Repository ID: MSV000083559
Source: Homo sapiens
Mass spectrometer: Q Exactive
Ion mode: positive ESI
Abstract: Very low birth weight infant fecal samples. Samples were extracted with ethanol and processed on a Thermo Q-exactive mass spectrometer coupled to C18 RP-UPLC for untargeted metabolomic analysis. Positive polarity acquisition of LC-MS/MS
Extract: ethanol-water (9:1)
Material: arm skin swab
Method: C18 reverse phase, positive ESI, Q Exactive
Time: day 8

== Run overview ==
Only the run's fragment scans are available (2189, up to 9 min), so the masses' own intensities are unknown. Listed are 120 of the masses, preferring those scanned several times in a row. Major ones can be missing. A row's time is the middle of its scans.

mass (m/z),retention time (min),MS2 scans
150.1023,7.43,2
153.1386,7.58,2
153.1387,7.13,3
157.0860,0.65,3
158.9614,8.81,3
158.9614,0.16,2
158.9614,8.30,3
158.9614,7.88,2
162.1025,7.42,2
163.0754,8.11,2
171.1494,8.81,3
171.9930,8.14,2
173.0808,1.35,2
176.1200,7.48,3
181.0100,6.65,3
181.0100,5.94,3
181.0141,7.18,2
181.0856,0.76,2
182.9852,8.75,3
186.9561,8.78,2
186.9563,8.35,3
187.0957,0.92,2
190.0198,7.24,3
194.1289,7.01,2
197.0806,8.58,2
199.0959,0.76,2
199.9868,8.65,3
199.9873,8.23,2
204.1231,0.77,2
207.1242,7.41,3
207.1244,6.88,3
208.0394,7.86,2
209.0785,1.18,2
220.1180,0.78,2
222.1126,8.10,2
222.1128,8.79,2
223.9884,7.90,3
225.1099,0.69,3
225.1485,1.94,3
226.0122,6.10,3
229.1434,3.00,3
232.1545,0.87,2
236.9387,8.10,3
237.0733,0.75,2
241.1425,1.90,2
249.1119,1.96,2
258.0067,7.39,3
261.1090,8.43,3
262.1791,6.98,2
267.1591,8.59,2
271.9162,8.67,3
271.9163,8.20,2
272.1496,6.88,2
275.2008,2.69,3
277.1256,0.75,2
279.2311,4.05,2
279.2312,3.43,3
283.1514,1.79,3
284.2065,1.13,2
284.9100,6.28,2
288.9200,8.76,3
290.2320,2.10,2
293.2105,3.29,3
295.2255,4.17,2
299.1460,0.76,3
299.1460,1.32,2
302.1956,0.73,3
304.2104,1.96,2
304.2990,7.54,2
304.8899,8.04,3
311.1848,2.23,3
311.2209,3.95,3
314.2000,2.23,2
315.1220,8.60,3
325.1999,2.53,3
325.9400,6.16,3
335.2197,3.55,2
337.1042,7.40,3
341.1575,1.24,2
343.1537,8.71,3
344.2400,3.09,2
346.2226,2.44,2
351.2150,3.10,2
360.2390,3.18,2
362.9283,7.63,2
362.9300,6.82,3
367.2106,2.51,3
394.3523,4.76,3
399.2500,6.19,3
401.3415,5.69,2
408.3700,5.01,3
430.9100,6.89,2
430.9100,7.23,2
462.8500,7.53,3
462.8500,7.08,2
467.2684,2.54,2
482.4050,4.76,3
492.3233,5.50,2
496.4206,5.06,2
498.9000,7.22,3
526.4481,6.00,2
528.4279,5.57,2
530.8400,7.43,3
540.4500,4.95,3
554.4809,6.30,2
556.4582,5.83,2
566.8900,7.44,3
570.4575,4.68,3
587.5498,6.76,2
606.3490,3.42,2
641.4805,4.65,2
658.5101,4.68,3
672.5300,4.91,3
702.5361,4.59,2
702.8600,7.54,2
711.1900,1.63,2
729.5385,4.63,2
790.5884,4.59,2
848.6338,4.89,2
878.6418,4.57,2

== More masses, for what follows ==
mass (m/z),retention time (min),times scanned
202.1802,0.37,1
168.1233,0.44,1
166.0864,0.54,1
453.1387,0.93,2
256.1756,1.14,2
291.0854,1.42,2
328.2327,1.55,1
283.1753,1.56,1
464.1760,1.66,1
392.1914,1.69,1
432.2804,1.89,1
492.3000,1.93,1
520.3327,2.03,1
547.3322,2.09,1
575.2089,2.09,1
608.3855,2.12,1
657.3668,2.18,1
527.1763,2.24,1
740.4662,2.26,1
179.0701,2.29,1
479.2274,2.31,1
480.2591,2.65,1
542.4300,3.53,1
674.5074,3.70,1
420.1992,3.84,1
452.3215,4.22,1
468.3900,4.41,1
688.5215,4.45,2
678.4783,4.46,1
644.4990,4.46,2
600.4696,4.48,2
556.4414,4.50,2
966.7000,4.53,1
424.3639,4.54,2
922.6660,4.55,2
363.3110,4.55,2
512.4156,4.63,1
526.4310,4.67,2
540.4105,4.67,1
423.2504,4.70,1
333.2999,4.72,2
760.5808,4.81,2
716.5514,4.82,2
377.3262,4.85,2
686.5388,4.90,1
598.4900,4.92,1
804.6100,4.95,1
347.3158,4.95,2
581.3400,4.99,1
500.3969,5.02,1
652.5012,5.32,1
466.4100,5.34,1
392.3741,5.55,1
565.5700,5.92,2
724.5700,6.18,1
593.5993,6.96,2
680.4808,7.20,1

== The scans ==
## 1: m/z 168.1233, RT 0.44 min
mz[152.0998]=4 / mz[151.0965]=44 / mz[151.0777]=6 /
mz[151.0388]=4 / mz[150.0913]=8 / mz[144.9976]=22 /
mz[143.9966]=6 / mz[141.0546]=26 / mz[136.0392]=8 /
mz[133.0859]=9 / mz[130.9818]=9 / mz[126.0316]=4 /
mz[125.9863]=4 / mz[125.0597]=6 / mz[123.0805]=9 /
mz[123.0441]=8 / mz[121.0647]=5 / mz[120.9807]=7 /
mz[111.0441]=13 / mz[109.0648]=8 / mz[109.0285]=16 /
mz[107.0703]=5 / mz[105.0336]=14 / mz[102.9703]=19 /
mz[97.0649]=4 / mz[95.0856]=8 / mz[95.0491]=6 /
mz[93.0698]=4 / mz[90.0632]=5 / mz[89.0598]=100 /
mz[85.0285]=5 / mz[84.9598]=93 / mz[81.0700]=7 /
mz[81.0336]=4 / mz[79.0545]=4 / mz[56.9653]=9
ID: Tentatively Triethylene glycol, OCCOCCOCCO (C6H14O4, [M+NH4]+). Some main peaks are unassigned, so the spectrum may be mixed.

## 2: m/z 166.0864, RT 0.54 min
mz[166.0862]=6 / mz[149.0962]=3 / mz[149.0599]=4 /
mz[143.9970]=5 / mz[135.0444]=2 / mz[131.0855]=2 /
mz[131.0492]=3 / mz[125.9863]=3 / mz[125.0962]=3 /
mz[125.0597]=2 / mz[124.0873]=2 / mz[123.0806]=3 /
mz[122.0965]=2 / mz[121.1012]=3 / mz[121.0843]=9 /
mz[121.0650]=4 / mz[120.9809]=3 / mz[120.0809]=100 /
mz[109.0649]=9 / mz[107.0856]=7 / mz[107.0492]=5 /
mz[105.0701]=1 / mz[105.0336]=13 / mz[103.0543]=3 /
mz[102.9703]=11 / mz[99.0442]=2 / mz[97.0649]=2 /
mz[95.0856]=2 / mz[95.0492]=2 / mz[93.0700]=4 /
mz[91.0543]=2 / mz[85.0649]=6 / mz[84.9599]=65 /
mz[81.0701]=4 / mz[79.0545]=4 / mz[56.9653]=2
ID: [M+H]+ of C9H11NO2, probably Phenylalanine, NC(Cc1ccccc1)C(=O)O. Estimated probability 0.81.
Peak formulas, by exact mass:
- 79.0545: C6H7+ (piece *c1ccccc1)
- 85.0649: C5H9O+ (C4H3NO lost)
- 105.0336: C7H5O+ (C2H7NO lost)
- 107.0492: C7H7O+ (C2H5NO lost)
- 107.0856: C8H11+ (CHNO2 lost)
- 109.0649: C7H9O+ (C2H3NO lost)
- 120.0809: C8H10N+ phenylalanine immonium
- 121.0650: C8H9O+ (CH3NO lost)
- 149.0599: C9H9O2+ (NH3 lost)
- 166.0862: C9H12NO2+ (precursor)
Structure candidates for C9H11NO2 [M+H]+, most likely first:
- Phenylalanine, NC(Cc1ccccc1)C(=O)O (0.81)
- other (0.19)

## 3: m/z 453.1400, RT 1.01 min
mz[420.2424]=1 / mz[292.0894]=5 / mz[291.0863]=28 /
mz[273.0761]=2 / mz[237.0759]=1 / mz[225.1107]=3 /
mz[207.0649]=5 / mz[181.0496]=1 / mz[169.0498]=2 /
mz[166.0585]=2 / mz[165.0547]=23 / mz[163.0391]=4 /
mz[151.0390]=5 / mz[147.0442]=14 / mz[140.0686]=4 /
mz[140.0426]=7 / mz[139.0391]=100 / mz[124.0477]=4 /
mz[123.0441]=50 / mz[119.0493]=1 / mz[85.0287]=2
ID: Tentatively Catechin 7-O-glucopyranoside, OCC1OC(Oc2cc(O)c3c(c2)OC(c2ccc(O)c(O)c2)C(O)C3)C(O)C(O)C1O or a related isomer (C21H24O11, [M+H]+). Estimated probability 0.50.
Peak formulas, by exact mass:
- 123.0441: C7H7O2+
- 139.0391: C7H7O3+
- 147.0442: C9H7O2+
- 151.0390: C8H7O3+
- 165.0547: C9H9O3+
- 207.0649: C11H11O4+
- 291.0863: C15H15O6+

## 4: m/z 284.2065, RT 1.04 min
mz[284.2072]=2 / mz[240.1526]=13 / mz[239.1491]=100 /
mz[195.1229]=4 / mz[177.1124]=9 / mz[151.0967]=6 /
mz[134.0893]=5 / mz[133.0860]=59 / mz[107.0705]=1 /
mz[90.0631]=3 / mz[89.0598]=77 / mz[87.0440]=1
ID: Tentatively 3,6,9,12,15-Pentaoxaheptadecan-1-ol, CCOCCOCCOCCOCCOCCO (C12H26O6, [M+NH4]+). Estimated probability 0.55.
Peak formulas, by exact mass:
- 89.0598: C4H9O2+
- 133.0860: C6H13O3+
- 151.0967: C6H15O4+
- 239.1491: C10H23O6+ (C2H7N lost)
- 284.2072: C12H30NO6+ (precursor)
Structure candidates for C12H26O6 [M+NH4]+, most likely first:
- 3,6,9,12,15-Pentaoxaheptadecan-1-ol, CCOCCOCCOCCOCCOCCO (0.55)
- other (0.45)

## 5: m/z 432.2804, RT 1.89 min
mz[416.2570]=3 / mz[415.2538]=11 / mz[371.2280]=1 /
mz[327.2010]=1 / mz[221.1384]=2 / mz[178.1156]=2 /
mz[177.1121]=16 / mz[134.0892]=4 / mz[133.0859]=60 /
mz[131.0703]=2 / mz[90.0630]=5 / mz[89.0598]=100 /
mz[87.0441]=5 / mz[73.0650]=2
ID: [M+NH4]+ of C18H38O10, probably Nonaethylene glycol, OCCOCCOCCOCCOCCOCCOCCOCCOCCO. Estimated probability 0.88.
Peak formulas, by exact mass:
- 87.0441: C4H7O2+
- 89.0598: C4H9O2+ (piece *CCOCCO)
- 133.0859: C6H13O3+ (piece *CCOCCOCCO)
- 177.1121: C8H17O4+ (piece *CCOCCOCCOCCO)
- 415.2538: C18H39O10+ (NH3 lost)
Structure candidates for C18H38O10 [M+NH4]+, most likely first:
- Nonaethylene glycol, OCCOCCOCCOCCOCCOCCOCCOCCOCCO (0.88)
- other (0.12)

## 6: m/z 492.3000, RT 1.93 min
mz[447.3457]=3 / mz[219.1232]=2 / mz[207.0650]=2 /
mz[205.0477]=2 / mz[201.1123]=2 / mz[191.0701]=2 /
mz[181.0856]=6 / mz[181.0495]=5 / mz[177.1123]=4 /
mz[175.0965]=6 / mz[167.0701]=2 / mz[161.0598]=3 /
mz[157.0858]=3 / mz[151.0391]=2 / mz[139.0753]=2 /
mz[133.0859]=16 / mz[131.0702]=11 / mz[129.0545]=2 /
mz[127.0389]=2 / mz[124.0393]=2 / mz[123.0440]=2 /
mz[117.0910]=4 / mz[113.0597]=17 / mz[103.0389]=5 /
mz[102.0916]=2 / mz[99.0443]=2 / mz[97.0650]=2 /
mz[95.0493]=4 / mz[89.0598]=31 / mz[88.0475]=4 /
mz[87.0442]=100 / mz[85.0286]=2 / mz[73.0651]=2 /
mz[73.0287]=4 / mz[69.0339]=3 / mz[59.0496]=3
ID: Tentatively OCCOCCOCCOCCOCCOOCCOCCOCCOCCOCCO or a related isomer (C20H42O12, [M+NH4]+). Estimated probability 0.52. Likely class: Organooxygen compounds.
Peak formulas, by exact mass:
- 73.0287: C3H5O2+
- 87.0442: C4H7O2+
- 89.0598: C4H9O2+
- 95.0493: C6H7O+
- 103.0389: C4H7O3+
- 113.0597: C6H9O2+
- 117.0910: C6H13O2+
- 131.0702: C6H11O3+
- 133.0859: C6H13O3+
- 175.0965: C8H15O4+
- 177.1123: C8H17O4+
- 181.0495: C9H9O4+
- 181.0856: C10H13O3+
Structure candidates for C20H42O12 [M+NH4]+, most likely first:
- OCCOCCOCCOCCOCCOOCCOCCOCCOCCOCCO (0.19)
- other (0.81)

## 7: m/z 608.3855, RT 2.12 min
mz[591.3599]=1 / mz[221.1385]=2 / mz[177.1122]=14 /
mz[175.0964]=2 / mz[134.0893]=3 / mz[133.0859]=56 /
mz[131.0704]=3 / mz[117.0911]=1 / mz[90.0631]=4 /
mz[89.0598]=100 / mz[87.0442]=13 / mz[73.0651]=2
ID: Formula C26H54O14, ion [M+NH4]+. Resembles HO-PEG13-OH (OCCOCCOCCOCCOCCOCCOCCOCCOCCOCCOCCOCCOCCO) but not peak for peak; possibly an isomer.
Peak formulas, by exact mass:
- 73.0651: C4H9O+
- 87.0442: C4H7O2+
- 89.0598: C4H9O2+
- 117.0911: C6H13O2+
- 133.0859: C6H13O3+
- 177.1122: C8H17O4+
- 221.1385: C10H21O5+

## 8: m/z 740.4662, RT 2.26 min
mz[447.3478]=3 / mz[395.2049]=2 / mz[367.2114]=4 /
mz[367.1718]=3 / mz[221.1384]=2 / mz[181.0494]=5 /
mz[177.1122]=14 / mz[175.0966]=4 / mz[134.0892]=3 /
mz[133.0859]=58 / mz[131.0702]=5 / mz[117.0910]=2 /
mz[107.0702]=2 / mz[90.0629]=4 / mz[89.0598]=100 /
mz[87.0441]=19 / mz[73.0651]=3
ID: [M+NH4]+ of C32H66O17, probably HO-PEG16-OH, OCCOCCOCCOCCOCCOCCOCCOCCOCCOCCOCCOCCOCCOCCOCCOCCO. Estimated probability 0.84.
Peak formulas, by exact mass:
- 87.0441: C4H7O2+
- 89.0598: C4H9O2+ (piece *CCOCCO)
- 131.0702: C6H11O3+
- 133.0859: C6H13O3+ (piece *CCOCCOCCO)
- 177.1122: C8H17O4+ (piece *CCOCCOCCOCCO)
- 181.0494: C9H9O4+
Structure candidates for C32H66O17 [M+NH4]+, most likely first:
- HO-PEG16-OH, OCCOCCOCCOCCOCCOCCOCCOCCOCCOCCOCCOCCOCCOCCOCCOCCO (0.84)
- other (0.16)

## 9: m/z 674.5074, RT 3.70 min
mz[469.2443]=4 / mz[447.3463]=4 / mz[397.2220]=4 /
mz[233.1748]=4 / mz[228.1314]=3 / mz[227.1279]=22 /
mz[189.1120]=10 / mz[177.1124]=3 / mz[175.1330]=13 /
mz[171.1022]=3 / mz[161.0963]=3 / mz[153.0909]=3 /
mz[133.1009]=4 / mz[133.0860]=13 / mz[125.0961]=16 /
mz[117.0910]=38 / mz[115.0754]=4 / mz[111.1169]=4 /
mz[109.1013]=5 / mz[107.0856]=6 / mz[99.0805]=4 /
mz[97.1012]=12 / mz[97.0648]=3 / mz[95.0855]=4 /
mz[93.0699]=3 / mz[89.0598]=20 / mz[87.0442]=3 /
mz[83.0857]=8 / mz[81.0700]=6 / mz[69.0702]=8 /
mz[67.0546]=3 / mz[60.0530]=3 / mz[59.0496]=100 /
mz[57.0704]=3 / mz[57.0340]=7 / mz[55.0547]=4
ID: [M+NH4]+ of C33H68O12, probably PPG (11), CC(O)COC(C)COC(C)COC(C)COC(C)COC(C)COC(C)COC(C)COC(C)COC(C)COC(C)CO. This scan alone may not settle the call. Estimated probability 0.79.
Peak formulas, by exact mass:
- 55.0547: C4H7+
- 57.0340: C3H5O+
- 59.0496: C3H7O+
- 69.0702: C5H9+
- 81.0700: C6H9+
- 83.0857: C6H11+
- 89.0598: C4H9O2+ (piece *COC(C)CO)
- 95.0855: C7H11+
- 97.1012: C7H13+
- 107.0856: C8H11+
- 109.1013: C8H13+
- 115.0754: C6H11O2+
- 117.0910: C6H13O2+
- 133.0860: C6H13O3+
- 133.1009: C10H13+
- 175.1330: C9H19O3+
- 189.1120: C9H17O4+
- 227.1279: C12H19O4+
- 233.1748: C12H25O4+
Structure candidates for C33H68O12 [M+NH4]+, most likely first:
- PPG (11), CC(O)COC(C)COC(C)COC(C)COC(C)COC(C)COC(C)COC(C)COC(C)COC(C)COC(C)CO (0.79)
- other (0.21)

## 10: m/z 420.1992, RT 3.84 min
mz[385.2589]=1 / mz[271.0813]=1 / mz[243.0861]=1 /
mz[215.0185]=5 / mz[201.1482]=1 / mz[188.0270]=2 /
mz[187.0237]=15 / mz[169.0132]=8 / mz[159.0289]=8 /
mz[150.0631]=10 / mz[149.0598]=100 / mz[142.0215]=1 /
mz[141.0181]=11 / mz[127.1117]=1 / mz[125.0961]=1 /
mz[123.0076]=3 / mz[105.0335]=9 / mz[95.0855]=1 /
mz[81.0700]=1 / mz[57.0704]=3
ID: [M+NH4]+ of C22H26O7, probably 2-[2-[2-(2-benzoyloxyethoxy)ethoxy]ethoxy]ethyl benzoate, O=C(OCCOCCOCCOCCOC(=O)c1ccccc1)c1ccccc1. Estimated probability 0.74.
Peak formulas, by exact mass:
- 105.0335: C7H5O+ benzoyl
- 141.0181: C6H5O4+
- 149.0598: C9H9O2+ (piece *CCOC(=O)c1ccccc1)
- 159.0289: C6H7O5+
- 169.0132: C7H5O5+
- 187.0237: C7H7O6+
- 215.0185: C8H7O7+
Structure candidates for C22H26O7 [M+NH4]+, most likely first:
- 2-[2-[2-(2-benzoyloxyethoxy)ethoxy]ethoxy]ethyl benzoate, O=C(OCCOCCOCCOCCOC(=O)c1ccccc1)c1ccccc1 (0.74)
- other (0.26)

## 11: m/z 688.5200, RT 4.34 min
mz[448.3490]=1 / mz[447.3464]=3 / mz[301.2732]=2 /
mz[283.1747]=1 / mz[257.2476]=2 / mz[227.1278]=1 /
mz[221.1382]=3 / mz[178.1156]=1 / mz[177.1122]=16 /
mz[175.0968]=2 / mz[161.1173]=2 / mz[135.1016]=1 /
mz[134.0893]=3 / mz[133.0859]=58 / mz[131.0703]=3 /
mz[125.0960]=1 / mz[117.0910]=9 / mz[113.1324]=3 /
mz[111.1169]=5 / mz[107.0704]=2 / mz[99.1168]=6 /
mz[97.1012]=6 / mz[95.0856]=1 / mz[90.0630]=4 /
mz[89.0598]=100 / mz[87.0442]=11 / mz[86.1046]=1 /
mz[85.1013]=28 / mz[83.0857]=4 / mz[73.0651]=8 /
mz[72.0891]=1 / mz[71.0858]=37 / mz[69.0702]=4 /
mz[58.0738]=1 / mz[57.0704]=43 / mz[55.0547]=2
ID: Tentatively CCCCCCCCCCCCOCCOCCOCCOCCOCCOCCOCCOCCOCCOCCOCCO or a related isomer (C34H70O12, [M+NH4]+). Estimated probability 0.57. Likely class: Organooxygen compounds.
Peak formulas, by exact mass:
- 57.0704: C4H9+
- 69.0702: C5H9+
- 71.0858: C5H11+
- 73.0651: C4H9O+
- 85.1013: C6H13+
- 87.0442: C4H7O2+
- 89.0598: C4H9O2+
- 97.1012: C7H13+
- 99.1168: C7H15+
- 111.1169: C8H15+
- 117.0910: C6H13O2+
- 133.0859: C6H13O3+
- 177.1122: C8H17O4+

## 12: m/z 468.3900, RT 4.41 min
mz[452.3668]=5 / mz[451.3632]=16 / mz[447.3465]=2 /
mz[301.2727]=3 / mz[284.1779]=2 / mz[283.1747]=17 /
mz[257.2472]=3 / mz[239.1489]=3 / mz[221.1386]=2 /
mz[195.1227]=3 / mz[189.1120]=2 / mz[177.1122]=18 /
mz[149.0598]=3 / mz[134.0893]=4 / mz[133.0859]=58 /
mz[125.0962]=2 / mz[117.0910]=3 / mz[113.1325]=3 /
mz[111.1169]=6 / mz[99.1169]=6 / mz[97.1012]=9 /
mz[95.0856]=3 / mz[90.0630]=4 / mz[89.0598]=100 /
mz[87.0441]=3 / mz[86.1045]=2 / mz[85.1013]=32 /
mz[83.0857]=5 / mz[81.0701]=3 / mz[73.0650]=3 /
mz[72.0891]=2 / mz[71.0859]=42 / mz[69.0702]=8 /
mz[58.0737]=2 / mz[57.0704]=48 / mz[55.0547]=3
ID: Tentatively Hexaethylene glycol monododecyl ether, CCCCCCCCCCCCOCCOCCOCCOCCOCCOCCO or a related isomer (C24H50O7, [M+NH4]+). Estimated probability 0.57. Likely class: Organooxygen compounds.
Peak formulas, by exact mass:
- 57.0704: C4H9+
- 69.0702: C5H9+
- 71.0859: C5H11+
- 83.0857: C6H11+
- 85.1013: C6H13+
- 97.1012: C7H13+
- 99.1169: C7H15+
- 111.1169: C8H15+
- 283.1747: C12H27O7+
- 451.3632: C24H51O7+ (NH3 lost)

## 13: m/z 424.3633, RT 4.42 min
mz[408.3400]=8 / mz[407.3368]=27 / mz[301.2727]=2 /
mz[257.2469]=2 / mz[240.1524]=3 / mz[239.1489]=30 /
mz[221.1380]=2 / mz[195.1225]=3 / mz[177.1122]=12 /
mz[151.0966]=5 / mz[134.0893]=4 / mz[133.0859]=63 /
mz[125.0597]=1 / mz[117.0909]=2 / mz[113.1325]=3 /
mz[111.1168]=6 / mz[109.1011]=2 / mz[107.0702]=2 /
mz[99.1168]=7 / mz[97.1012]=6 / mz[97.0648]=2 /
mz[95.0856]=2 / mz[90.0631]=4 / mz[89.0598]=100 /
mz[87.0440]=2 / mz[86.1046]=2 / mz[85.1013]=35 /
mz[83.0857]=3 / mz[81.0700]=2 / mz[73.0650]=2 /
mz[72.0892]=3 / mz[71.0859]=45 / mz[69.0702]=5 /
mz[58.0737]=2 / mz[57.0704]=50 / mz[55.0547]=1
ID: Tentatively Laureth-5, CCCCCCCCCCCCOCCOCCOCCOCCOCCO or a related isomer (C22H46O6, [M+NH4]+). Estimated probability 0.69.
Peak formulas, by exact mass:
- 57.0704: C4H9+
- 69.0702: C5H9+
- 71.0859: C5H11+
- 85.1013: C6H13+
- 97.1012: C7H13+
- 99.1168: C7H15+
- 111.1168: C8H15+
- 151.0966: C6H15O4+
- 239.1489: C10H23O6+
- 407.3368: C22H47O6+ (NH3 lost)

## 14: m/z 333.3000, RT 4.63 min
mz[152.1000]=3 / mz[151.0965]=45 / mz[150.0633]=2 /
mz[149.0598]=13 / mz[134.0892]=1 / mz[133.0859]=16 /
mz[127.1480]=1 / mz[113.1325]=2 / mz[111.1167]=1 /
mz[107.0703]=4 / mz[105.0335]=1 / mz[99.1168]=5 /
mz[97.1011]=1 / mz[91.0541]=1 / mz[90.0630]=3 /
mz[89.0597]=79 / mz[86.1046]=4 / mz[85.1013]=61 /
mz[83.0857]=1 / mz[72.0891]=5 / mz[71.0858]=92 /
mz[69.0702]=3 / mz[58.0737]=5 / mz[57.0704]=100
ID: Tentatively 2-[2-(2-tridecoxyethoxy)ethoxy]ethanol, CCCCCCCCCCCCCOCCOCCOCCO or a related isomer (C19H40O4, [M+H]+). Estimated probability 0.65.
Peak formulas, by exact mass:
- 57.0704: C4H9+
- 71.0858: C5H11+
- 85.1013: C6H13+
- 99.1168: C7H15+
- 107.0703: C4H11O3+
- 151.0965: C6H15O4+

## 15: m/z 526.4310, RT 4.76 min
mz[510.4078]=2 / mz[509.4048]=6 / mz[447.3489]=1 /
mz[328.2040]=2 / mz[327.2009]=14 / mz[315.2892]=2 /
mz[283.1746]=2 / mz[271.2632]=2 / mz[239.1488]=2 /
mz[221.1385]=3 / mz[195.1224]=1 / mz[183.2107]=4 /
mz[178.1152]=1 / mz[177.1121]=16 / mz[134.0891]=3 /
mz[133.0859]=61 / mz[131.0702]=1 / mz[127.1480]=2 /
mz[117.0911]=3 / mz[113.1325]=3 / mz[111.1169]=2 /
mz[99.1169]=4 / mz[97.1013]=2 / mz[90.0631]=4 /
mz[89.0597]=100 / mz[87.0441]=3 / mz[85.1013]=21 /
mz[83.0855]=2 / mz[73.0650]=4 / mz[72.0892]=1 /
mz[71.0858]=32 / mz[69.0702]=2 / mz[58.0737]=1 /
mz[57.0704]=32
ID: Tentatively CCCCCCCCCCCCCOCCOCCOCCOCCOCCOCCOCCO or a related isomer (C27H56O8, [M+NH4]+). Estimated probability 0.69.
Peak formulas, by exact mass:
- 57.0704: C4H9+
- 71.0858: C5H11+
- 73.0650: C4H9O+
- 85.1013: C6H13+
- 327.2009: C14H31O8+
- 509.4048: C27H57O8+ (NH3 lost)

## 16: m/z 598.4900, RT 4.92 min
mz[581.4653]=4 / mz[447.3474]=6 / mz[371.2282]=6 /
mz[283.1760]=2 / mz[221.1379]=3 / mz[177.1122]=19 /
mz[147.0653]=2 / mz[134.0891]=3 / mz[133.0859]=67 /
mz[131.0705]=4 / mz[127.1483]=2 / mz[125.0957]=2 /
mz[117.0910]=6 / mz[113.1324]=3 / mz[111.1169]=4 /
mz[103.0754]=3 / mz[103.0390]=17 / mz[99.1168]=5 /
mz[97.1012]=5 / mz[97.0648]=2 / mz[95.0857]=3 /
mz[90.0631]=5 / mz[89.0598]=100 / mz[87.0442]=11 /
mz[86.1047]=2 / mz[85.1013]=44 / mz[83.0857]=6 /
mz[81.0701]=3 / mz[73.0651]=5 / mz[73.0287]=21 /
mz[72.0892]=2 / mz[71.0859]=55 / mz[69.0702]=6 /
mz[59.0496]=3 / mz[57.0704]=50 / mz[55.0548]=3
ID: Tentatively CCCCCCCCCCCCCCCOCCOCCOCCOCCOCCOCCOCCOCCO or a related isomer (C31H64O9, [M+NH4]+). Estimated probability 0.64. Likely class: Organooxygen compounds.
Peak formulas, by exact mass:
- 57.0704: C4H9+
- 69.0702: C5H9+
- 71.0859: C5H11+
- 73.0287: C3H5O2+
- 73.0651: C4H9O+
- 83.0857: C6H11+
- 85.1013: C6H13+
- 87.0442: C4H7O2+
- 97.1012: C7H13+
- 99.1168: C7H15+
- 103.0390: C4H7O3+
- 117.0910: C6H13O2+
- 371.2282: C16H35O9+

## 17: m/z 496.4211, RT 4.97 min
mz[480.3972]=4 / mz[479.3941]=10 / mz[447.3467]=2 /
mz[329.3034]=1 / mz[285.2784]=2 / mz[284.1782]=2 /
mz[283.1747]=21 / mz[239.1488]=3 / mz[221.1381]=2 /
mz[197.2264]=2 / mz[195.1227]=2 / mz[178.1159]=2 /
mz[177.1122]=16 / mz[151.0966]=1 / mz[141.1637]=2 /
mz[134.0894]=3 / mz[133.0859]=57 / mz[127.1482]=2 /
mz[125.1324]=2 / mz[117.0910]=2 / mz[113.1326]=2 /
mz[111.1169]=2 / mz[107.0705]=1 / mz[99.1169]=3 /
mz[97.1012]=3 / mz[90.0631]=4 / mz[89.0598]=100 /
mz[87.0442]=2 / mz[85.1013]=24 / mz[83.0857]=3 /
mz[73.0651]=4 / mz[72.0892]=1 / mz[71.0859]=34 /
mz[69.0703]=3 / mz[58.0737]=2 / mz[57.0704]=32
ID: Tentatively 3,6,9,12,15,18-Hexaoxadotriacontan-1-ol, CCCCCCCCCCCCCCOCCOCCOCCOCCOCCOCCO or a related isomer (C26H54O7, [M+NH4]+). Estimated probability 0.58. Likely class: Organooxygen compounds.
Peak formulas, by exact mass:
- 57.0704: C4H9+
- 71.0859: C5H11+
- 85.1013: C6H13+
- 283.1747: C12H27O7+
- 479.3941: C26H55O7+ (NH3 lost)

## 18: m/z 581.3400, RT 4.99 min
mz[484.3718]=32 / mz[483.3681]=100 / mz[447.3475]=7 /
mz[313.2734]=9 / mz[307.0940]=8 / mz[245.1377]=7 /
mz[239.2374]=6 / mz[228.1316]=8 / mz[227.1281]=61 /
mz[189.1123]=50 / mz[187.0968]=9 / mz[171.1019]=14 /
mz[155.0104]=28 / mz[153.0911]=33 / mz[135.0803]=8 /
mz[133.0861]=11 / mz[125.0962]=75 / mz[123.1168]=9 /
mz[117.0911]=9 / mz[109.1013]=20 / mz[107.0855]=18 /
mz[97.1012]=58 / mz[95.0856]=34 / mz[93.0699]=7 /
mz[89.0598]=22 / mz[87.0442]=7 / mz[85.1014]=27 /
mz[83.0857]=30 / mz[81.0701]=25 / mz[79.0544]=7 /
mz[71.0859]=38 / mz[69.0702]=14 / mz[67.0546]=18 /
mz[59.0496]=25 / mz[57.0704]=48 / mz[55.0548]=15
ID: Probably PA 25:1;O2, C28H53O10P, as [M+H]+. Estimated probability 0.85.
Peak formulas, by exact mass:
- 55.0548: C4H7+
- 57.0704: C4H9+
- 59.0496: C3H7O+
- 67.0546: C5H7+
- 69.0702: C5H9+
- 71.0859: C5H11+
- 79.0544: C6H7+
- 81.0701: C6H9+
- 83.0857: C6H11+
- 85.1014: C6H13+
- 87.0442: C4H7O2+
- 89.0598: C4H9O2+
- 93.0699: C7H9+
- 95.0856: C7H11+
- 97.1012: C7H13+
- 107.0855: C8H11+
- 109.1013: C8H13+
- 117.0911: C6H13O2+
- 123.1168: C9H15+
- 133.0861: C6H13O3+
- 135.0803: C9H11O+
- 153.0911: C9H13O2+
- 155.0104: C3H8O5P+
- 171.1019: C9H15O3+
- 187.0968: C9H15O4+
- 189.1123: C9H17O4+
- 227.1281: C12H19O4+
- 239.2374: C16H31O+
- 245.1377: C12H21O5+
- 307.0940: C12H20O7P+
- 313.2734: C19H37O3+
- 483.3681: C28H51O6+ (H3PO4 lost)

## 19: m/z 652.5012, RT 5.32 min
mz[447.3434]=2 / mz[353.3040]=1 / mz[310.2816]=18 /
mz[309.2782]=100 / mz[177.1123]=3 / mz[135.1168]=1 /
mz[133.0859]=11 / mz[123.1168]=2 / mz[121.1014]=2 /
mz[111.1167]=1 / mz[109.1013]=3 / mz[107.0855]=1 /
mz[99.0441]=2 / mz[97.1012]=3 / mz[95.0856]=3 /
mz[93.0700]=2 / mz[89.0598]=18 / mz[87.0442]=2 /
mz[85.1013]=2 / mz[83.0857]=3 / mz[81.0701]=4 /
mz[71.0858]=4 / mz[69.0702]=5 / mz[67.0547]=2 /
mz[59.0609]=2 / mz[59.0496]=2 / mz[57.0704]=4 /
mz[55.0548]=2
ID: Tentatively CCCCCCCCC=CCCCCCCCC(=O)OCCOCCOCCOCCOCCOCCOCCOCCO or a related isomer (C34H66O10, [M+NH4]+). Estimated probability 0.59.
Peak formulas, by exact mass:
- 69.0702: C5H9+
- 309.2782: C20H37O2+

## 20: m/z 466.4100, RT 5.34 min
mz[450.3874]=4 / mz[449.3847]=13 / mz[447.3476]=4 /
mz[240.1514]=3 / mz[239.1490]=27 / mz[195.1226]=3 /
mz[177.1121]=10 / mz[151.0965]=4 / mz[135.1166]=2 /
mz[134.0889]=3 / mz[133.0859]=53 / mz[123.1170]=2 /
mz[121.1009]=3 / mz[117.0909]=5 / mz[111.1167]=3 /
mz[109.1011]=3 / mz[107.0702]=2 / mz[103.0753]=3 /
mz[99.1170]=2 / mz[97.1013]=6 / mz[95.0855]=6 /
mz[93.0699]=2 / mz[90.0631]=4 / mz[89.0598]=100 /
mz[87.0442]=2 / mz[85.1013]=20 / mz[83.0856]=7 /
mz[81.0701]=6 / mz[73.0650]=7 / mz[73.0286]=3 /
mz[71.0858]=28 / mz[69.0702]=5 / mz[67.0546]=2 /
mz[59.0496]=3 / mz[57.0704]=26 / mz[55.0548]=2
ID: Tentatively CCCCCCCCCCCCCCCOCCOCCOCCOCCOCCO or a related isomer (C25H52O6, [M+NH4]+). Estimated probability 0.55. Likely class: Organooxygen compounds.
Peak formulas, by exact mass:
- 57.0704: C4H9+
- 69.0702: C5H9+
- 71.0858: C5H11+
- 73.0650: C4H9O+
- 81.0701: C6H9+
- 83.0856: C6H11+
- 85.1013: C6H13+
- 95.0855: C7H11+
- 97.1013: C7H13+
- 117.0909: C6H13O2+
- 151.0965: C6H15O4+
- 239.1490: C10H23O6+
- 449.3847: C25H53O6+ (NH3 lost)

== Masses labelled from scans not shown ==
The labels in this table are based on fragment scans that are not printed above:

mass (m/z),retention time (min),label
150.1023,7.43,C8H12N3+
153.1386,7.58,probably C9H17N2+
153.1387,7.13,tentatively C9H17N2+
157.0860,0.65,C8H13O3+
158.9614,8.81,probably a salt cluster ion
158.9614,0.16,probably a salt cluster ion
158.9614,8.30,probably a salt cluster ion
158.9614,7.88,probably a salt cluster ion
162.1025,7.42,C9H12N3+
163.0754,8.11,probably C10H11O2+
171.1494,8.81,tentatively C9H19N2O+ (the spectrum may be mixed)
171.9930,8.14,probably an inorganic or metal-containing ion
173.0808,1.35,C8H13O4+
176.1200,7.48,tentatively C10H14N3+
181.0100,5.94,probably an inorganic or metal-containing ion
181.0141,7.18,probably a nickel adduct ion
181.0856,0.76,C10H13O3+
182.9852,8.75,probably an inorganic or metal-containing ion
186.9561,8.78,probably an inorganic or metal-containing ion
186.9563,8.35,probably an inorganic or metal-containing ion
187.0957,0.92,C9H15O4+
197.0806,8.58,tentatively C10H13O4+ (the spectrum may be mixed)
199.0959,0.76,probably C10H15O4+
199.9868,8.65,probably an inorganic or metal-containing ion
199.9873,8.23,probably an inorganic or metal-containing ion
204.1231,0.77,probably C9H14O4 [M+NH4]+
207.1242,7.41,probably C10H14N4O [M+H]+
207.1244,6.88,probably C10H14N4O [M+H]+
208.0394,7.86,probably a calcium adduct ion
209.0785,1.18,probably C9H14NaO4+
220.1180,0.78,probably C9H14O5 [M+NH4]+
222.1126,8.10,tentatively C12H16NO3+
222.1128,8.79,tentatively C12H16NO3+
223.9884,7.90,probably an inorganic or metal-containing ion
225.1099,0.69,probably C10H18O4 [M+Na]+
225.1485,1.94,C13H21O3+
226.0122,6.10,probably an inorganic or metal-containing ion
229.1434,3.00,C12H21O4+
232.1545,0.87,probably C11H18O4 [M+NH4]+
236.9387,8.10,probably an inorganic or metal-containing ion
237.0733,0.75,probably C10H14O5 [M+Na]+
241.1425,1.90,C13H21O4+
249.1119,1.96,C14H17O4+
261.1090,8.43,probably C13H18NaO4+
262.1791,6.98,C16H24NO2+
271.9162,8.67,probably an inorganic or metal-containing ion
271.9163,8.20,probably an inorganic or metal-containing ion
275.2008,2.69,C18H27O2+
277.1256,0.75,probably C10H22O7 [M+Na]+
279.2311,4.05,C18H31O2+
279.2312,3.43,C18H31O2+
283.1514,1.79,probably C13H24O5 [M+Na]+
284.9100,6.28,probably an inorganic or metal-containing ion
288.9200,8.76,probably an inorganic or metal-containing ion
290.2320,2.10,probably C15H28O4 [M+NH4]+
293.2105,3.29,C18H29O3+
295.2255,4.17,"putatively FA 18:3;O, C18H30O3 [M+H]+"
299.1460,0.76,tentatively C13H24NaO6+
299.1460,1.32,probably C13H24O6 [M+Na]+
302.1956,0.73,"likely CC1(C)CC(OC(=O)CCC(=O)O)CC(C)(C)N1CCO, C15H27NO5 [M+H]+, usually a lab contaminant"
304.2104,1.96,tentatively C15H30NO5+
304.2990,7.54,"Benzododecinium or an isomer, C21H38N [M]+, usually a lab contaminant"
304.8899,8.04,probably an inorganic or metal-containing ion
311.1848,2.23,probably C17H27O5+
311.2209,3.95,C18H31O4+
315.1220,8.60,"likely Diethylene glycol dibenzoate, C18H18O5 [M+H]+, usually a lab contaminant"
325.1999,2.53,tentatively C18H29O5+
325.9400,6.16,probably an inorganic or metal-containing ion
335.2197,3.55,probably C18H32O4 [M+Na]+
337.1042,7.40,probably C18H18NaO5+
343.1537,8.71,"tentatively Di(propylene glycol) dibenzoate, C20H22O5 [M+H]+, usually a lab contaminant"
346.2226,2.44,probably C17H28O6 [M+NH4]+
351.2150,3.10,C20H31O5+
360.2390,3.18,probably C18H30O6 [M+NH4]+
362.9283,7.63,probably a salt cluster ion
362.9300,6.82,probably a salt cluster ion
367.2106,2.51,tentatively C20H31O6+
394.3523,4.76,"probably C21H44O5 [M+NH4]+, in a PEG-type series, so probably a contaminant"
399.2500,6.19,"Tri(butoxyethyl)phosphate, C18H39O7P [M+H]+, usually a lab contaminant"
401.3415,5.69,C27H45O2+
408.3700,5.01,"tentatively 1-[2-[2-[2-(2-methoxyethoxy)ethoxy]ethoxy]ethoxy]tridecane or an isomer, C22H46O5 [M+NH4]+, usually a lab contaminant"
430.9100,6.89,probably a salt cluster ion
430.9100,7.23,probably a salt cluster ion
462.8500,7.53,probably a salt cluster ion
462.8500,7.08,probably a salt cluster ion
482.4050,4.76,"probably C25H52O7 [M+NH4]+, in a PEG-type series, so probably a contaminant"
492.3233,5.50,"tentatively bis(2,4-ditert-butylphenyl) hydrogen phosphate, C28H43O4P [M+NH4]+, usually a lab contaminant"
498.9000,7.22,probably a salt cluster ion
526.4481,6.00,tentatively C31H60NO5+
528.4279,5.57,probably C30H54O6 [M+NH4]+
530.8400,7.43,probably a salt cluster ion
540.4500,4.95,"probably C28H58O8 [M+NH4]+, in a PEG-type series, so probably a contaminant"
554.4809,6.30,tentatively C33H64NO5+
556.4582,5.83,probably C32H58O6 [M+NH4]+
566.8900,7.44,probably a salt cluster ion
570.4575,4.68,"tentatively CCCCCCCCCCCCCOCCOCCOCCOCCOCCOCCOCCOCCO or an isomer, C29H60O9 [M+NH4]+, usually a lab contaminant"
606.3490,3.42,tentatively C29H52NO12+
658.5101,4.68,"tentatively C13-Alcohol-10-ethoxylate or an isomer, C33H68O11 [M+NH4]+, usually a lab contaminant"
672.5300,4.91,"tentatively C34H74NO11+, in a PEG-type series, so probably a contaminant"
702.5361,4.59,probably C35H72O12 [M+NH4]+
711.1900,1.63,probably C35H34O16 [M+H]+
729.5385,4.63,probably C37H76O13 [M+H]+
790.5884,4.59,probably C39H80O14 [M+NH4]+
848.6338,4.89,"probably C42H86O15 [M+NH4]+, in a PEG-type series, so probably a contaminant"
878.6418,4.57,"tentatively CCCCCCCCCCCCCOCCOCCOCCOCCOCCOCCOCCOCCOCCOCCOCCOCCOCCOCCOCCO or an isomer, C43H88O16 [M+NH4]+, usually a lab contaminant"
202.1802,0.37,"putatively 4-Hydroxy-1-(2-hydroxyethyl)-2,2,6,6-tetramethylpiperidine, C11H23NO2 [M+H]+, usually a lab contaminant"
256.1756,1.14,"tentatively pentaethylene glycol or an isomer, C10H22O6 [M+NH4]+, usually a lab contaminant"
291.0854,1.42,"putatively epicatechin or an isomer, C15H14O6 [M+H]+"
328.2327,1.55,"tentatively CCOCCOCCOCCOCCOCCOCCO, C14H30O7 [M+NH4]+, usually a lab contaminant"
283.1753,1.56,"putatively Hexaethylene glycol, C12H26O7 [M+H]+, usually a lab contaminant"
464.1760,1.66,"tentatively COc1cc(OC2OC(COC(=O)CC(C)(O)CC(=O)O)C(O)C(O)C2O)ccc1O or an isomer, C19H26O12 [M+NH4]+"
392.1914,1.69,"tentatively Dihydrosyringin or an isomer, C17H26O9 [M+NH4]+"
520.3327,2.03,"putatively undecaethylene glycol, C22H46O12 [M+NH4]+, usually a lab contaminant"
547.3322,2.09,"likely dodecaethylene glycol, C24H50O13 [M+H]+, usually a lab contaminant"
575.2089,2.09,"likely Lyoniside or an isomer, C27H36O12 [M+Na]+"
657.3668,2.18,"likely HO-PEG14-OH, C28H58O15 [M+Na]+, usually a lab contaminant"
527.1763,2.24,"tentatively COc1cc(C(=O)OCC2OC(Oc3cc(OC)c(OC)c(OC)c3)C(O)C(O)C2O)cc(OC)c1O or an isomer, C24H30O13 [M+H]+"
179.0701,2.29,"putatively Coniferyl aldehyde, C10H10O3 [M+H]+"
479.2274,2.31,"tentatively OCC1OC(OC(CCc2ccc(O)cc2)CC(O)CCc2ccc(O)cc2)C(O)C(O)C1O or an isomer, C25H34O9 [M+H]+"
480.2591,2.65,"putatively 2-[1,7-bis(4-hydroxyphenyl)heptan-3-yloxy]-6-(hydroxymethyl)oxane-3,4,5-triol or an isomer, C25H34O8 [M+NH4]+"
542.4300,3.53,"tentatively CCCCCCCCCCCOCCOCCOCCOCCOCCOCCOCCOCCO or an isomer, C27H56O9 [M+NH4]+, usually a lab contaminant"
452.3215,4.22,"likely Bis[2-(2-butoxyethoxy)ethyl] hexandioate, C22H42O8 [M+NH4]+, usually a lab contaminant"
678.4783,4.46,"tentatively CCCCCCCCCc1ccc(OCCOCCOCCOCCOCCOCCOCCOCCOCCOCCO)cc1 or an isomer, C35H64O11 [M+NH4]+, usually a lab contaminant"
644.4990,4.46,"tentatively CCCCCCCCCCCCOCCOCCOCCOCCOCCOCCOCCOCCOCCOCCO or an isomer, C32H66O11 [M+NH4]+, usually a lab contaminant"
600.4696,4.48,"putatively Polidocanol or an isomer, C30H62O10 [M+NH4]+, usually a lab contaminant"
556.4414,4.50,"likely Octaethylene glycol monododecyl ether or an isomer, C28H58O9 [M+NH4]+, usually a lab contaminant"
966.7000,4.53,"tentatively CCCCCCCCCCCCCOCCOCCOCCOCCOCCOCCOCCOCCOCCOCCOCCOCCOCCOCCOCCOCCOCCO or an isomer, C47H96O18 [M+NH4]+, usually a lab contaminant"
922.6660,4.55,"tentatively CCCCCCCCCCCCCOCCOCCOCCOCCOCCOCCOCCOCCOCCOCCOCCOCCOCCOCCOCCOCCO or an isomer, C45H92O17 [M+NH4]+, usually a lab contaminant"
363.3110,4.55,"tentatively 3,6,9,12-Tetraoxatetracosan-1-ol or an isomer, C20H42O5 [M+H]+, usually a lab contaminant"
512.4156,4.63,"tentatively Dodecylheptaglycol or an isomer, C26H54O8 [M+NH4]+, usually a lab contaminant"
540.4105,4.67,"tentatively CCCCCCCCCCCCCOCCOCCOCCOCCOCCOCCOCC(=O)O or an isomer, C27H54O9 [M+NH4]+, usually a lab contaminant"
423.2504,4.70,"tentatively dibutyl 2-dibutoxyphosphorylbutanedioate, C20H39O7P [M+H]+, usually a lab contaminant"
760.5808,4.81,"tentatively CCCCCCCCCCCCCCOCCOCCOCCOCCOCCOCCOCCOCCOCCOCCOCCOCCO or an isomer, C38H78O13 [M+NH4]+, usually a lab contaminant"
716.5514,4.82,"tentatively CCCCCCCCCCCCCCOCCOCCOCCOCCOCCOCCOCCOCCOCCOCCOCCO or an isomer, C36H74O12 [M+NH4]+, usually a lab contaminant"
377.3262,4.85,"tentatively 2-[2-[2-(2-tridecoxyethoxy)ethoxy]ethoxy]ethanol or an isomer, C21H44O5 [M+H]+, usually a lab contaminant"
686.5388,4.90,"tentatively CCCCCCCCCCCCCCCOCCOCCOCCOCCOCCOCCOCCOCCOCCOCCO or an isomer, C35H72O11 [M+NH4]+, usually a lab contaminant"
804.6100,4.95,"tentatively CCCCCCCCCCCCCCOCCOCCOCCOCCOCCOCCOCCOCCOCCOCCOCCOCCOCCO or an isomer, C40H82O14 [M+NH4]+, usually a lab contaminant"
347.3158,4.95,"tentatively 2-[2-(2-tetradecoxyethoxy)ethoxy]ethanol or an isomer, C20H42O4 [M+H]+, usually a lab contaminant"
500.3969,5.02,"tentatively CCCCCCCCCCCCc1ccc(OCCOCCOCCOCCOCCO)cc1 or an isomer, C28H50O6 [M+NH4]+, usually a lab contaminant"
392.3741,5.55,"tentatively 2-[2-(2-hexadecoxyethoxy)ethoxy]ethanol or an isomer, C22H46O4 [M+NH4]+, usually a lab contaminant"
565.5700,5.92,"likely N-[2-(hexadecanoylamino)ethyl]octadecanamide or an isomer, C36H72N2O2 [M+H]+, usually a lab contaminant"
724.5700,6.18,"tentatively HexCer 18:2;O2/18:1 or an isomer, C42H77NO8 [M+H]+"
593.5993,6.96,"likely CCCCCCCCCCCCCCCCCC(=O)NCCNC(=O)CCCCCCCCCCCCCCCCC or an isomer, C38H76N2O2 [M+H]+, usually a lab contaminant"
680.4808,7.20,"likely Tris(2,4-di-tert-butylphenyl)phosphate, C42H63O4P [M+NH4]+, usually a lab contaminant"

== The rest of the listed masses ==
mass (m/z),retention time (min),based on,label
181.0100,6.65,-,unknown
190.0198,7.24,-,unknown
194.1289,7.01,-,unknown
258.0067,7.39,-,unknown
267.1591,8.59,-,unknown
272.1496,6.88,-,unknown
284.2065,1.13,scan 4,"tentatively 3,6,9,12,15-Pentaoxaheptadecan-1-ol, C12H26O6 [M+NH4]+, usually a lab contaminant"
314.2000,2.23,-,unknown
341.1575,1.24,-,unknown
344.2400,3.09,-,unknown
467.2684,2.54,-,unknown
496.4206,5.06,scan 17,"tentatively 3,6,9,12,15,18-Hexaoxadotriacontan-1-ol or an isomer, C26H54O7 [M+NH4]+, usually a lab contaminant"
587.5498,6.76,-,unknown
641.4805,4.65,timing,"probably [M+H]+ of the molecule that gives 658.5101 (tentatively C13-Alcohol-10-ethoxylate or an isomer), usually a lab contaminant"
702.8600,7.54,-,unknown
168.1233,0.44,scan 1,"tentatively Triethylene glycol, C6H14O4 [M+NH4]+ (the spectrum may be mixed), usually a lab contaminant"
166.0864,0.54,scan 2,"likely Phenylalanine, C9H11NO2 [M+H]+"
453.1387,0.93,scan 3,"tentatively Catechin 7-O-glucopyranoside or an isomer, C21H24O11 [M+H]+"
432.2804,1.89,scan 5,"likely Nonaethylene glycol, C18H38O10 [M+NH4]+, usually a lab contaminant"
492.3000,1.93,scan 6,"tentatively OCCOCCOCCOCCOCCOOCCOCCOCCOCCOCCO or an isomer, C20H42O12 [M+NH4]+, usually a lab contaminant"
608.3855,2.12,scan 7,"tentatively HO-PEG13-OH or an isomer, C26H54O14 [M+NH4]+, usually a lab contaminant"
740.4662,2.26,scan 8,"likely HO-PEG16-OH, C32H66O17 [M+NH4]+, usually a lab contaminant"
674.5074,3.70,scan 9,"likely PPG (11), C33H68O12 [M+NH4]+, usually a lab contaminant"
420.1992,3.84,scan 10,"likely 2-[2-[2-(2-benzoyloxyethoxy)ethoxy]ethoxy]ethyl benzoate, C22H26O7 [M+NH4]+, usually a lab contaminant"
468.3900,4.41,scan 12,"tentatively Hexaethylene glycol monododecyl ether or an isomer, C24H50O7 [M+NH4]+, usually a lab contaminant"
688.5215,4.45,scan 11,"tentatively CCCCCCCCCCCCOCCOCCOCCOCCOCCOCCOCCOCCOCCOCCOCCO or an isomer, C34H70O12 [M+NH4]+, usually a lab contaminant"
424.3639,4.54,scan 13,"tentatively Laureth-5 or an isomer, C22H46O6 [M+NH4]+, usually a lab contaminant"
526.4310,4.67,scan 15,"tentatively CCCCCCCCCCCCCOCCOCCOCCOCCOCCOCCOCCO or an isomer, C27H56O8 [M+NH4]+, usually a lab contaminant"
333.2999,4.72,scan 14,"tentatively 2-[2-(2-tridecoxyethoxy)ethoxy]ethanol or an isomer, C19H40O4 [M+H]+, usually a lab contaminant"
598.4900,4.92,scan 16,"tentatively CCCCCCCCCCCCCCCOCCOCCOCCOCCOCCOCCOCCOCCO or an isomer, C31H64O9 [M+NH4]+, usually a lab contaminant"
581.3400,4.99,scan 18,"likely PA 25:1;O2, C28H53O10P [M+H]+"
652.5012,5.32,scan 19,"tentatively CCCCCCCCC=CCCCCCCCC(=O)OCCOCCOCCOCCOCCOCCOCCOCCO or an isomer, C34H66O10 [M+NH4]+, usually a lab contaminant"
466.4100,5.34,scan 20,"tentatively CCCCCCCCCCCCCCCOCCOCCOCCOCCOCCO or an isomer, C25H52O6 [M+NH4]+, usually a lab contaminant"

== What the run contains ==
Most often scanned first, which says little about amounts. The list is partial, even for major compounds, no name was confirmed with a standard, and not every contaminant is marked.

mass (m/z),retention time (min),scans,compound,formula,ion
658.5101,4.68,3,"tentatively C13-Alcohol-10-ethoxylate or an isomer, usually a lab contaminant",C33H68O11,[M+NH4]+
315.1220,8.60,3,"likely Diethylene glycol dibenzoate, usually a lab contaminant",C18H18O5,[M+H]+
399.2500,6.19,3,"Tri(butoxyethyl)phosphate, usually a lab contaminant",C18H39O7P,[M+H]+
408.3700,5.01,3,"tentatively 1-[2-[2-[2-(2-methoxyethoxy)ethoxy]ethoxy]ethoxy]tridecane or an isomer, usually a lab contaminant",C22H46O5,[M+NH4]+
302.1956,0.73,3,"likely CC1(C)CC(OC(=O)CCC(=O)O)CC(C)(C)N1CCO, usually a lab contaminant",C15H27NO5,[M+H]+
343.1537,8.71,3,"tentatively Di(propylene glycol) dibenzoate, usually a lab contaminant",C20H22O5,[M+H]+
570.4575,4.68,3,"tentatively CCCCCCCCCCCCCOCCOCCOCCOCCOCCOCCOCCOCCO or an isomer, usually a lab contaminant",C29H60O9,[M+NH4]+
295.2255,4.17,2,putatively FA 18:3;O,C18H30O3,[M+H]+
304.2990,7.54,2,"Benzododecinium or an isomer, usually a lab contaminant",C21H38N,[M]+
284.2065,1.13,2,"tentatively 3,6,9,12,15-Pentaoxaheptadecan-1-ol, usually a lab contaminant",C12H26O6,[M+NH4]+
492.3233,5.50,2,"tentatively bis(2,4-ditert-butylphenyl) hydrogen phosphate, usually a lab contaminant",C28H43O4P,[M+NH4]+
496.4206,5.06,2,"tentatively 3,6,9,12,15,18-Hexaoxadotriacontan-1-ol or an isomer, usually a lab contaminant",C26H54O7,[M+NH4]+
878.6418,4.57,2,"tentatively CCCCCCCCCCCCCOCCOCCOCCOCCOCCOCCOCCOCCOCCOCCOCCOCCOCCOCCOCCO or an isomer, usually a lab contaminant",C43H88O16,[M+NH4]+
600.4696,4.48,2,"putatively Polidocanol or an isomer, usually a lab contaminant",C30H62O10,[M+NH4]+
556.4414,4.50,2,"likely Octaethylene glycol monododecyl ether or an isomer, usually a lab contaminant",C28H58O9,[M+NH4]+
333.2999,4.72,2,"tentatively 2-[2-(2-tridecoxyethoxy)ethoxy]ethanol or an isomer, usually a lab contaminant",C19H40O4,[M+H]+
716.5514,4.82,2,"tentatively CCCCCCCCCCCCCCOCCOCCOCCOCCOCCOCCOCCOCCOCCOCCOCCO or an isomer, usually a lab contaminant",C36H74O12,[M+NH4]+
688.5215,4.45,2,"tentatively CCCCCCCCCCCCOCCOCCOCCOCCOCCOCCOCCOCCOCCOCCOCCO or an isomer, usually a lab contaminant",C34H70O12,[M+NH4]+
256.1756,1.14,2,"tentatively pentaethylene glycol or an isomer, usually a lab contaminant",C10H22O6,[M+NH4]+
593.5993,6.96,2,"likely CCCCCCCCCCCCCCCCCC(=O)NCCNC(=O)CCCCCCCCCCCCCCCCC or an isomer, usually a lab contaminant",C38H76N2O2,[M+H]+
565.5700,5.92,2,"likely N-[2-(hexadecanoylamino)ethyl]octadecanamide or an isomer, usually a lab contaminant",C36H72N2O2,[M+H]+
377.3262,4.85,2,"tentatively 2-[2-[2-(2-tridecoxyethoxy)ethoxy]ethoxy]ethanol or an isomer, usually a lab contaminant",C21H44O5,[M+H]+
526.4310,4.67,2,"tentatively CCCCCCCCCCCCCOCCOCCOCCOCCOCCOCCOCCO or an isomer, usually a lab contaminant",C27H56O8,[M+NH4]+
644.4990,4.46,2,"tentatively CCCCCCCCCCCCOCCOCCOCCOCCOCCOCCOCCOCCOCCOCCO or an isomer, usually a lab contaminant",C32H66O11,[M+NH4]+
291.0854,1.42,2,putatively epicatechin or an isomer,C15H14O6,[M+H]+
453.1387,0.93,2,tentatively Catechin 7-O-glucopyranoside or an isomer,C21H24O11,[M+H]+
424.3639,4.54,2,"tentatively Laureth-5 or an isomer, usually a lab contaminant",C22H46O6,[M+NH4]+
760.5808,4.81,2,"tentatively CCCCCCCCCCCCCCOCCOCCOCCOCCOCCOCCOCCOCCOCCOCCOCCOCCO or an isomer, usually a lab contaminant",C38H78O13,[M+NH4]+
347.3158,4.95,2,"tentatively 2-[2-(2-tetradecoxyethoxy)ethoxy]ethanol or an isomer, usually a lab contaminant",C20H42O4,[M+H]+
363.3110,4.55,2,"tentatively 3,6,9,12-Tetraoxatetracosan-1-ol or an isomer, usually a lab contaminant",C20H42O5,[M+H]+
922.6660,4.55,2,"tentatively CCCCCCCCCCCCCOCCOCCOCCOCCOCCOCCOCCOCCOCCOCCOCCOCCOCCOCCOCCOCCO or an isomer, usually a lab contaminant",C45H92O17,[M+NH4]+
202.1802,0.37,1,"putatively 4-Hydroxy-1-(2-hydroxyethyl)-2,2,6,6-tetramethylpiperidine, usually a lab contaminant",C11H23NO2,[M+H]+
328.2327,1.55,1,"tentatively CCOCCOCCOCCOCCOCCOCCO, usually a lab contaminant",C14H30O7,[M+NH4]+
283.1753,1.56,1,"putatively Hexaethylene glycol, usually a lab contaminant",C12H26O7,[M+H]+
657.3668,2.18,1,"likely HO-PEG14-OH, usually a lab contaminant",C28H58O15,[M+Na]+
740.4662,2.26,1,"likely HO-PEG16-OH, usually a lab contaminant",C32H66O17,[M+NH4]+
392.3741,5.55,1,"tentatively 2-[2-(2-hexadecoxyethoxy)ethoxy]ethanol or an isomer, usually a lab contaminant",C22H46O4,[M+NH4]+
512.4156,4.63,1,"tentatively Dodecylheptaglycol or an isomer, usually a lab contaminant",C26H54O8,[M+NH4]+
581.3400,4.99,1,likely PA 25:1;O2,C28H53O10P,[M+H]+
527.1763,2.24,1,tentatively COc1cc(C(=O)OCC2OC(Oc3cc(OC)c(OC)c(OC)c3)C(O)C(O)C2O)cc(OC)c1O or an isomer,C24H30O13,[M+H]+
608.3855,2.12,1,"tentatively HO-PEG13-OH or an isomer, usually a lab contaminant",C26H54O14,[M+NH4]+
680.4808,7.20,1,"likely Tris(2,4-di-tert-butylphenyl)phosphate, usually a lab contaminant",C42H63O4P,[M+NH4]+
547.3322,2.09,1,"likely dodecaethylene glycol, usually a lab contaminant",C24H50O13,[M+H]+
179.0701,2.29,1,putatively Coniferyl aldehyde,C10H10O3,[M+H]+
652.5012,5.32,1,"tentatively CCCCCCCCC=CCCCCCCCC(=O)OCCOCCOCCOCCOCCOCCOCCOCCO or an isomer, usually a lab contaminant",C34H66O10,[M+NH4]+
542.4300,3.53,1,"tentatively CCCCCCCCCCCOCCOCCOCCOCCOCCOCCOCCOCCO or an isomer, usually a lab contaminant",C27H56O9,[M+NH4]+
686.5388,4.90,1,"tentatively CCCCCCCCCCCCCCCOCCOCCOCCOCCOCCOCCOCCOCCOCCOCCO or an isomer, usually a lab contaminant",C35H72O11,[M+NH4]+
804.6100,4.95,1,"tentatively CCCCCCCCCCCCCCOCCOCCOCCOCCOCCOCCOCCOCCOCCOCCOCCOCCOCCO or an isomer, usually a lab contaminant",C40H82O14,[M+NH4]+
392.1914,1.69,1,tentatively Dihydrosyringin or an isomer,C17H26O9,[M+NH4]+
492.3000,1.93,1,"tentatively OCCOCCOCCOCCOCCOOCCOCCOCCOCCOCCO or an isomer, usually a lab contaminant",C20H42O12,[M+NH4]+
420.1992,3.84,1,"likely 2-[2-[2-(2-benzoyloxyethoxy)ethoxy]ethoxy]ethyl benzoate, usually a lab contaminant",C22H26O7,[M+NH4]+
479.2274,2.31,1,tentatively OCC1OC(OC(CCc2ccc(O)cc2)CC(O)CCc2ccc(O)cc2)C(O)C(O)C1O or an isomer,C25H34O9,[M+H]+
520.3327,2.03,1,"putatively undecaethylene glycol, usually a lab contaminant",C22H46O12,[M+NH4]+
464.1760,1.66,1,tentatively COc1cc(OC2OC(COC(=O)CC(C)(O)CC(=O)O)C(O)C(O)C2O)ccc1O or an isomer,C19H26O12,[M+NH4]+
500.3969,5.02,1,"tentatively CCCCCCCCCCCCc1ccc(OCCOCCOCCOCCOCCO)cc1 or an isomer, usually a lab contaminant",C28H50O6,[M+NH4]+
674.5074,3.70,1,"likely PPG (11), usually a lab contaminant",C33H68O12,[M+NH4]+
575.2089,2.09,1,likely Lyoniside or an isomer,C27H36O12,[M+Na]+
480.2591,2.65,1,"putatively 2-[1,7-bis(4-hydroxyphenyl)heptan-3-yloxy]-6-(hydroxymethyl)oxane-3,4,5-triol or an isomer",C25H34O8,[M+NH4]+
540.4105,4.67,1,"tentatively CCCCCCCCCCCCCOCCOCCOCCOCCOCCOCCOCC(=O)O or an isomer, usually a lab contaminant",C27H54O9,[M+NH4]+
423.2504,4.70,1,"tentatively dibutyl 2-dibutoxyphosphorylbutanedioate, usually a lab contaminant",C20H39O7P,[M+H]+
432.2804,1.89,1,"likely Nonaethylene glycol, usually a lab contaminant",C18H38O10,[M+NH4]+
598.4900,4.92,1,"tentatively CCCCCCCCCCCCCCCOCCOCCOCCOCCOCCOCCOCCOCCO or an isomer, usually a lab contaminant",C31H64O9,[M+NH4]+
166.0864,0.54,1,likely Phenylalanine,C9H11NO2,[M+H]+
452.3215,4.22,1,"likely Bis[2-(2-butoxyethoxy)ethyl] hexandioate, usually a lab contaminant",C22H42O8,[M+NH4]+
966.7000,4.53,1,"tentatively CCCCCCCCCCCCCOCCOCCOCCOCCOCCOCCOCCOCCOCCOCCOCCOCCOCCOCCOCCOCCOCCO or an isomer, usually a lab contaminant",C47H96O18,[M+NH4]+
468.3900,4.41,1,"tentatively Hexaethylene glycol monododecyl ether or an isomer, usually a lab contaminant",C24H50O7,[M+NH4]+
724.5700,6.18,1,tentatively HexCer 18:2;O2/18:1 or an isomer,C42H77NO8,[M+H]+
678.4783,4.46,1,"tentatively CCCCCCCCCc1ccc(OCCOCCOCCOCCOCCOCCOCCOCCOCCOCCO)cc1 or an isomer, usually a lab contaminant",C35H64O11,[M+NH4]+
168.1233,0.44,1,"tentatively Triethylene glycol (the spectrum may be mixed), usually a lab contaminant",C6H14O4,[M+NH4]+
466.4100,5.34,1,"tentatively CCCCCCCCCCCCCCCOCCOCCOCCOCCOCCO or an isomer, usually a lab contaminant",C25H52O6,[M+NH4]+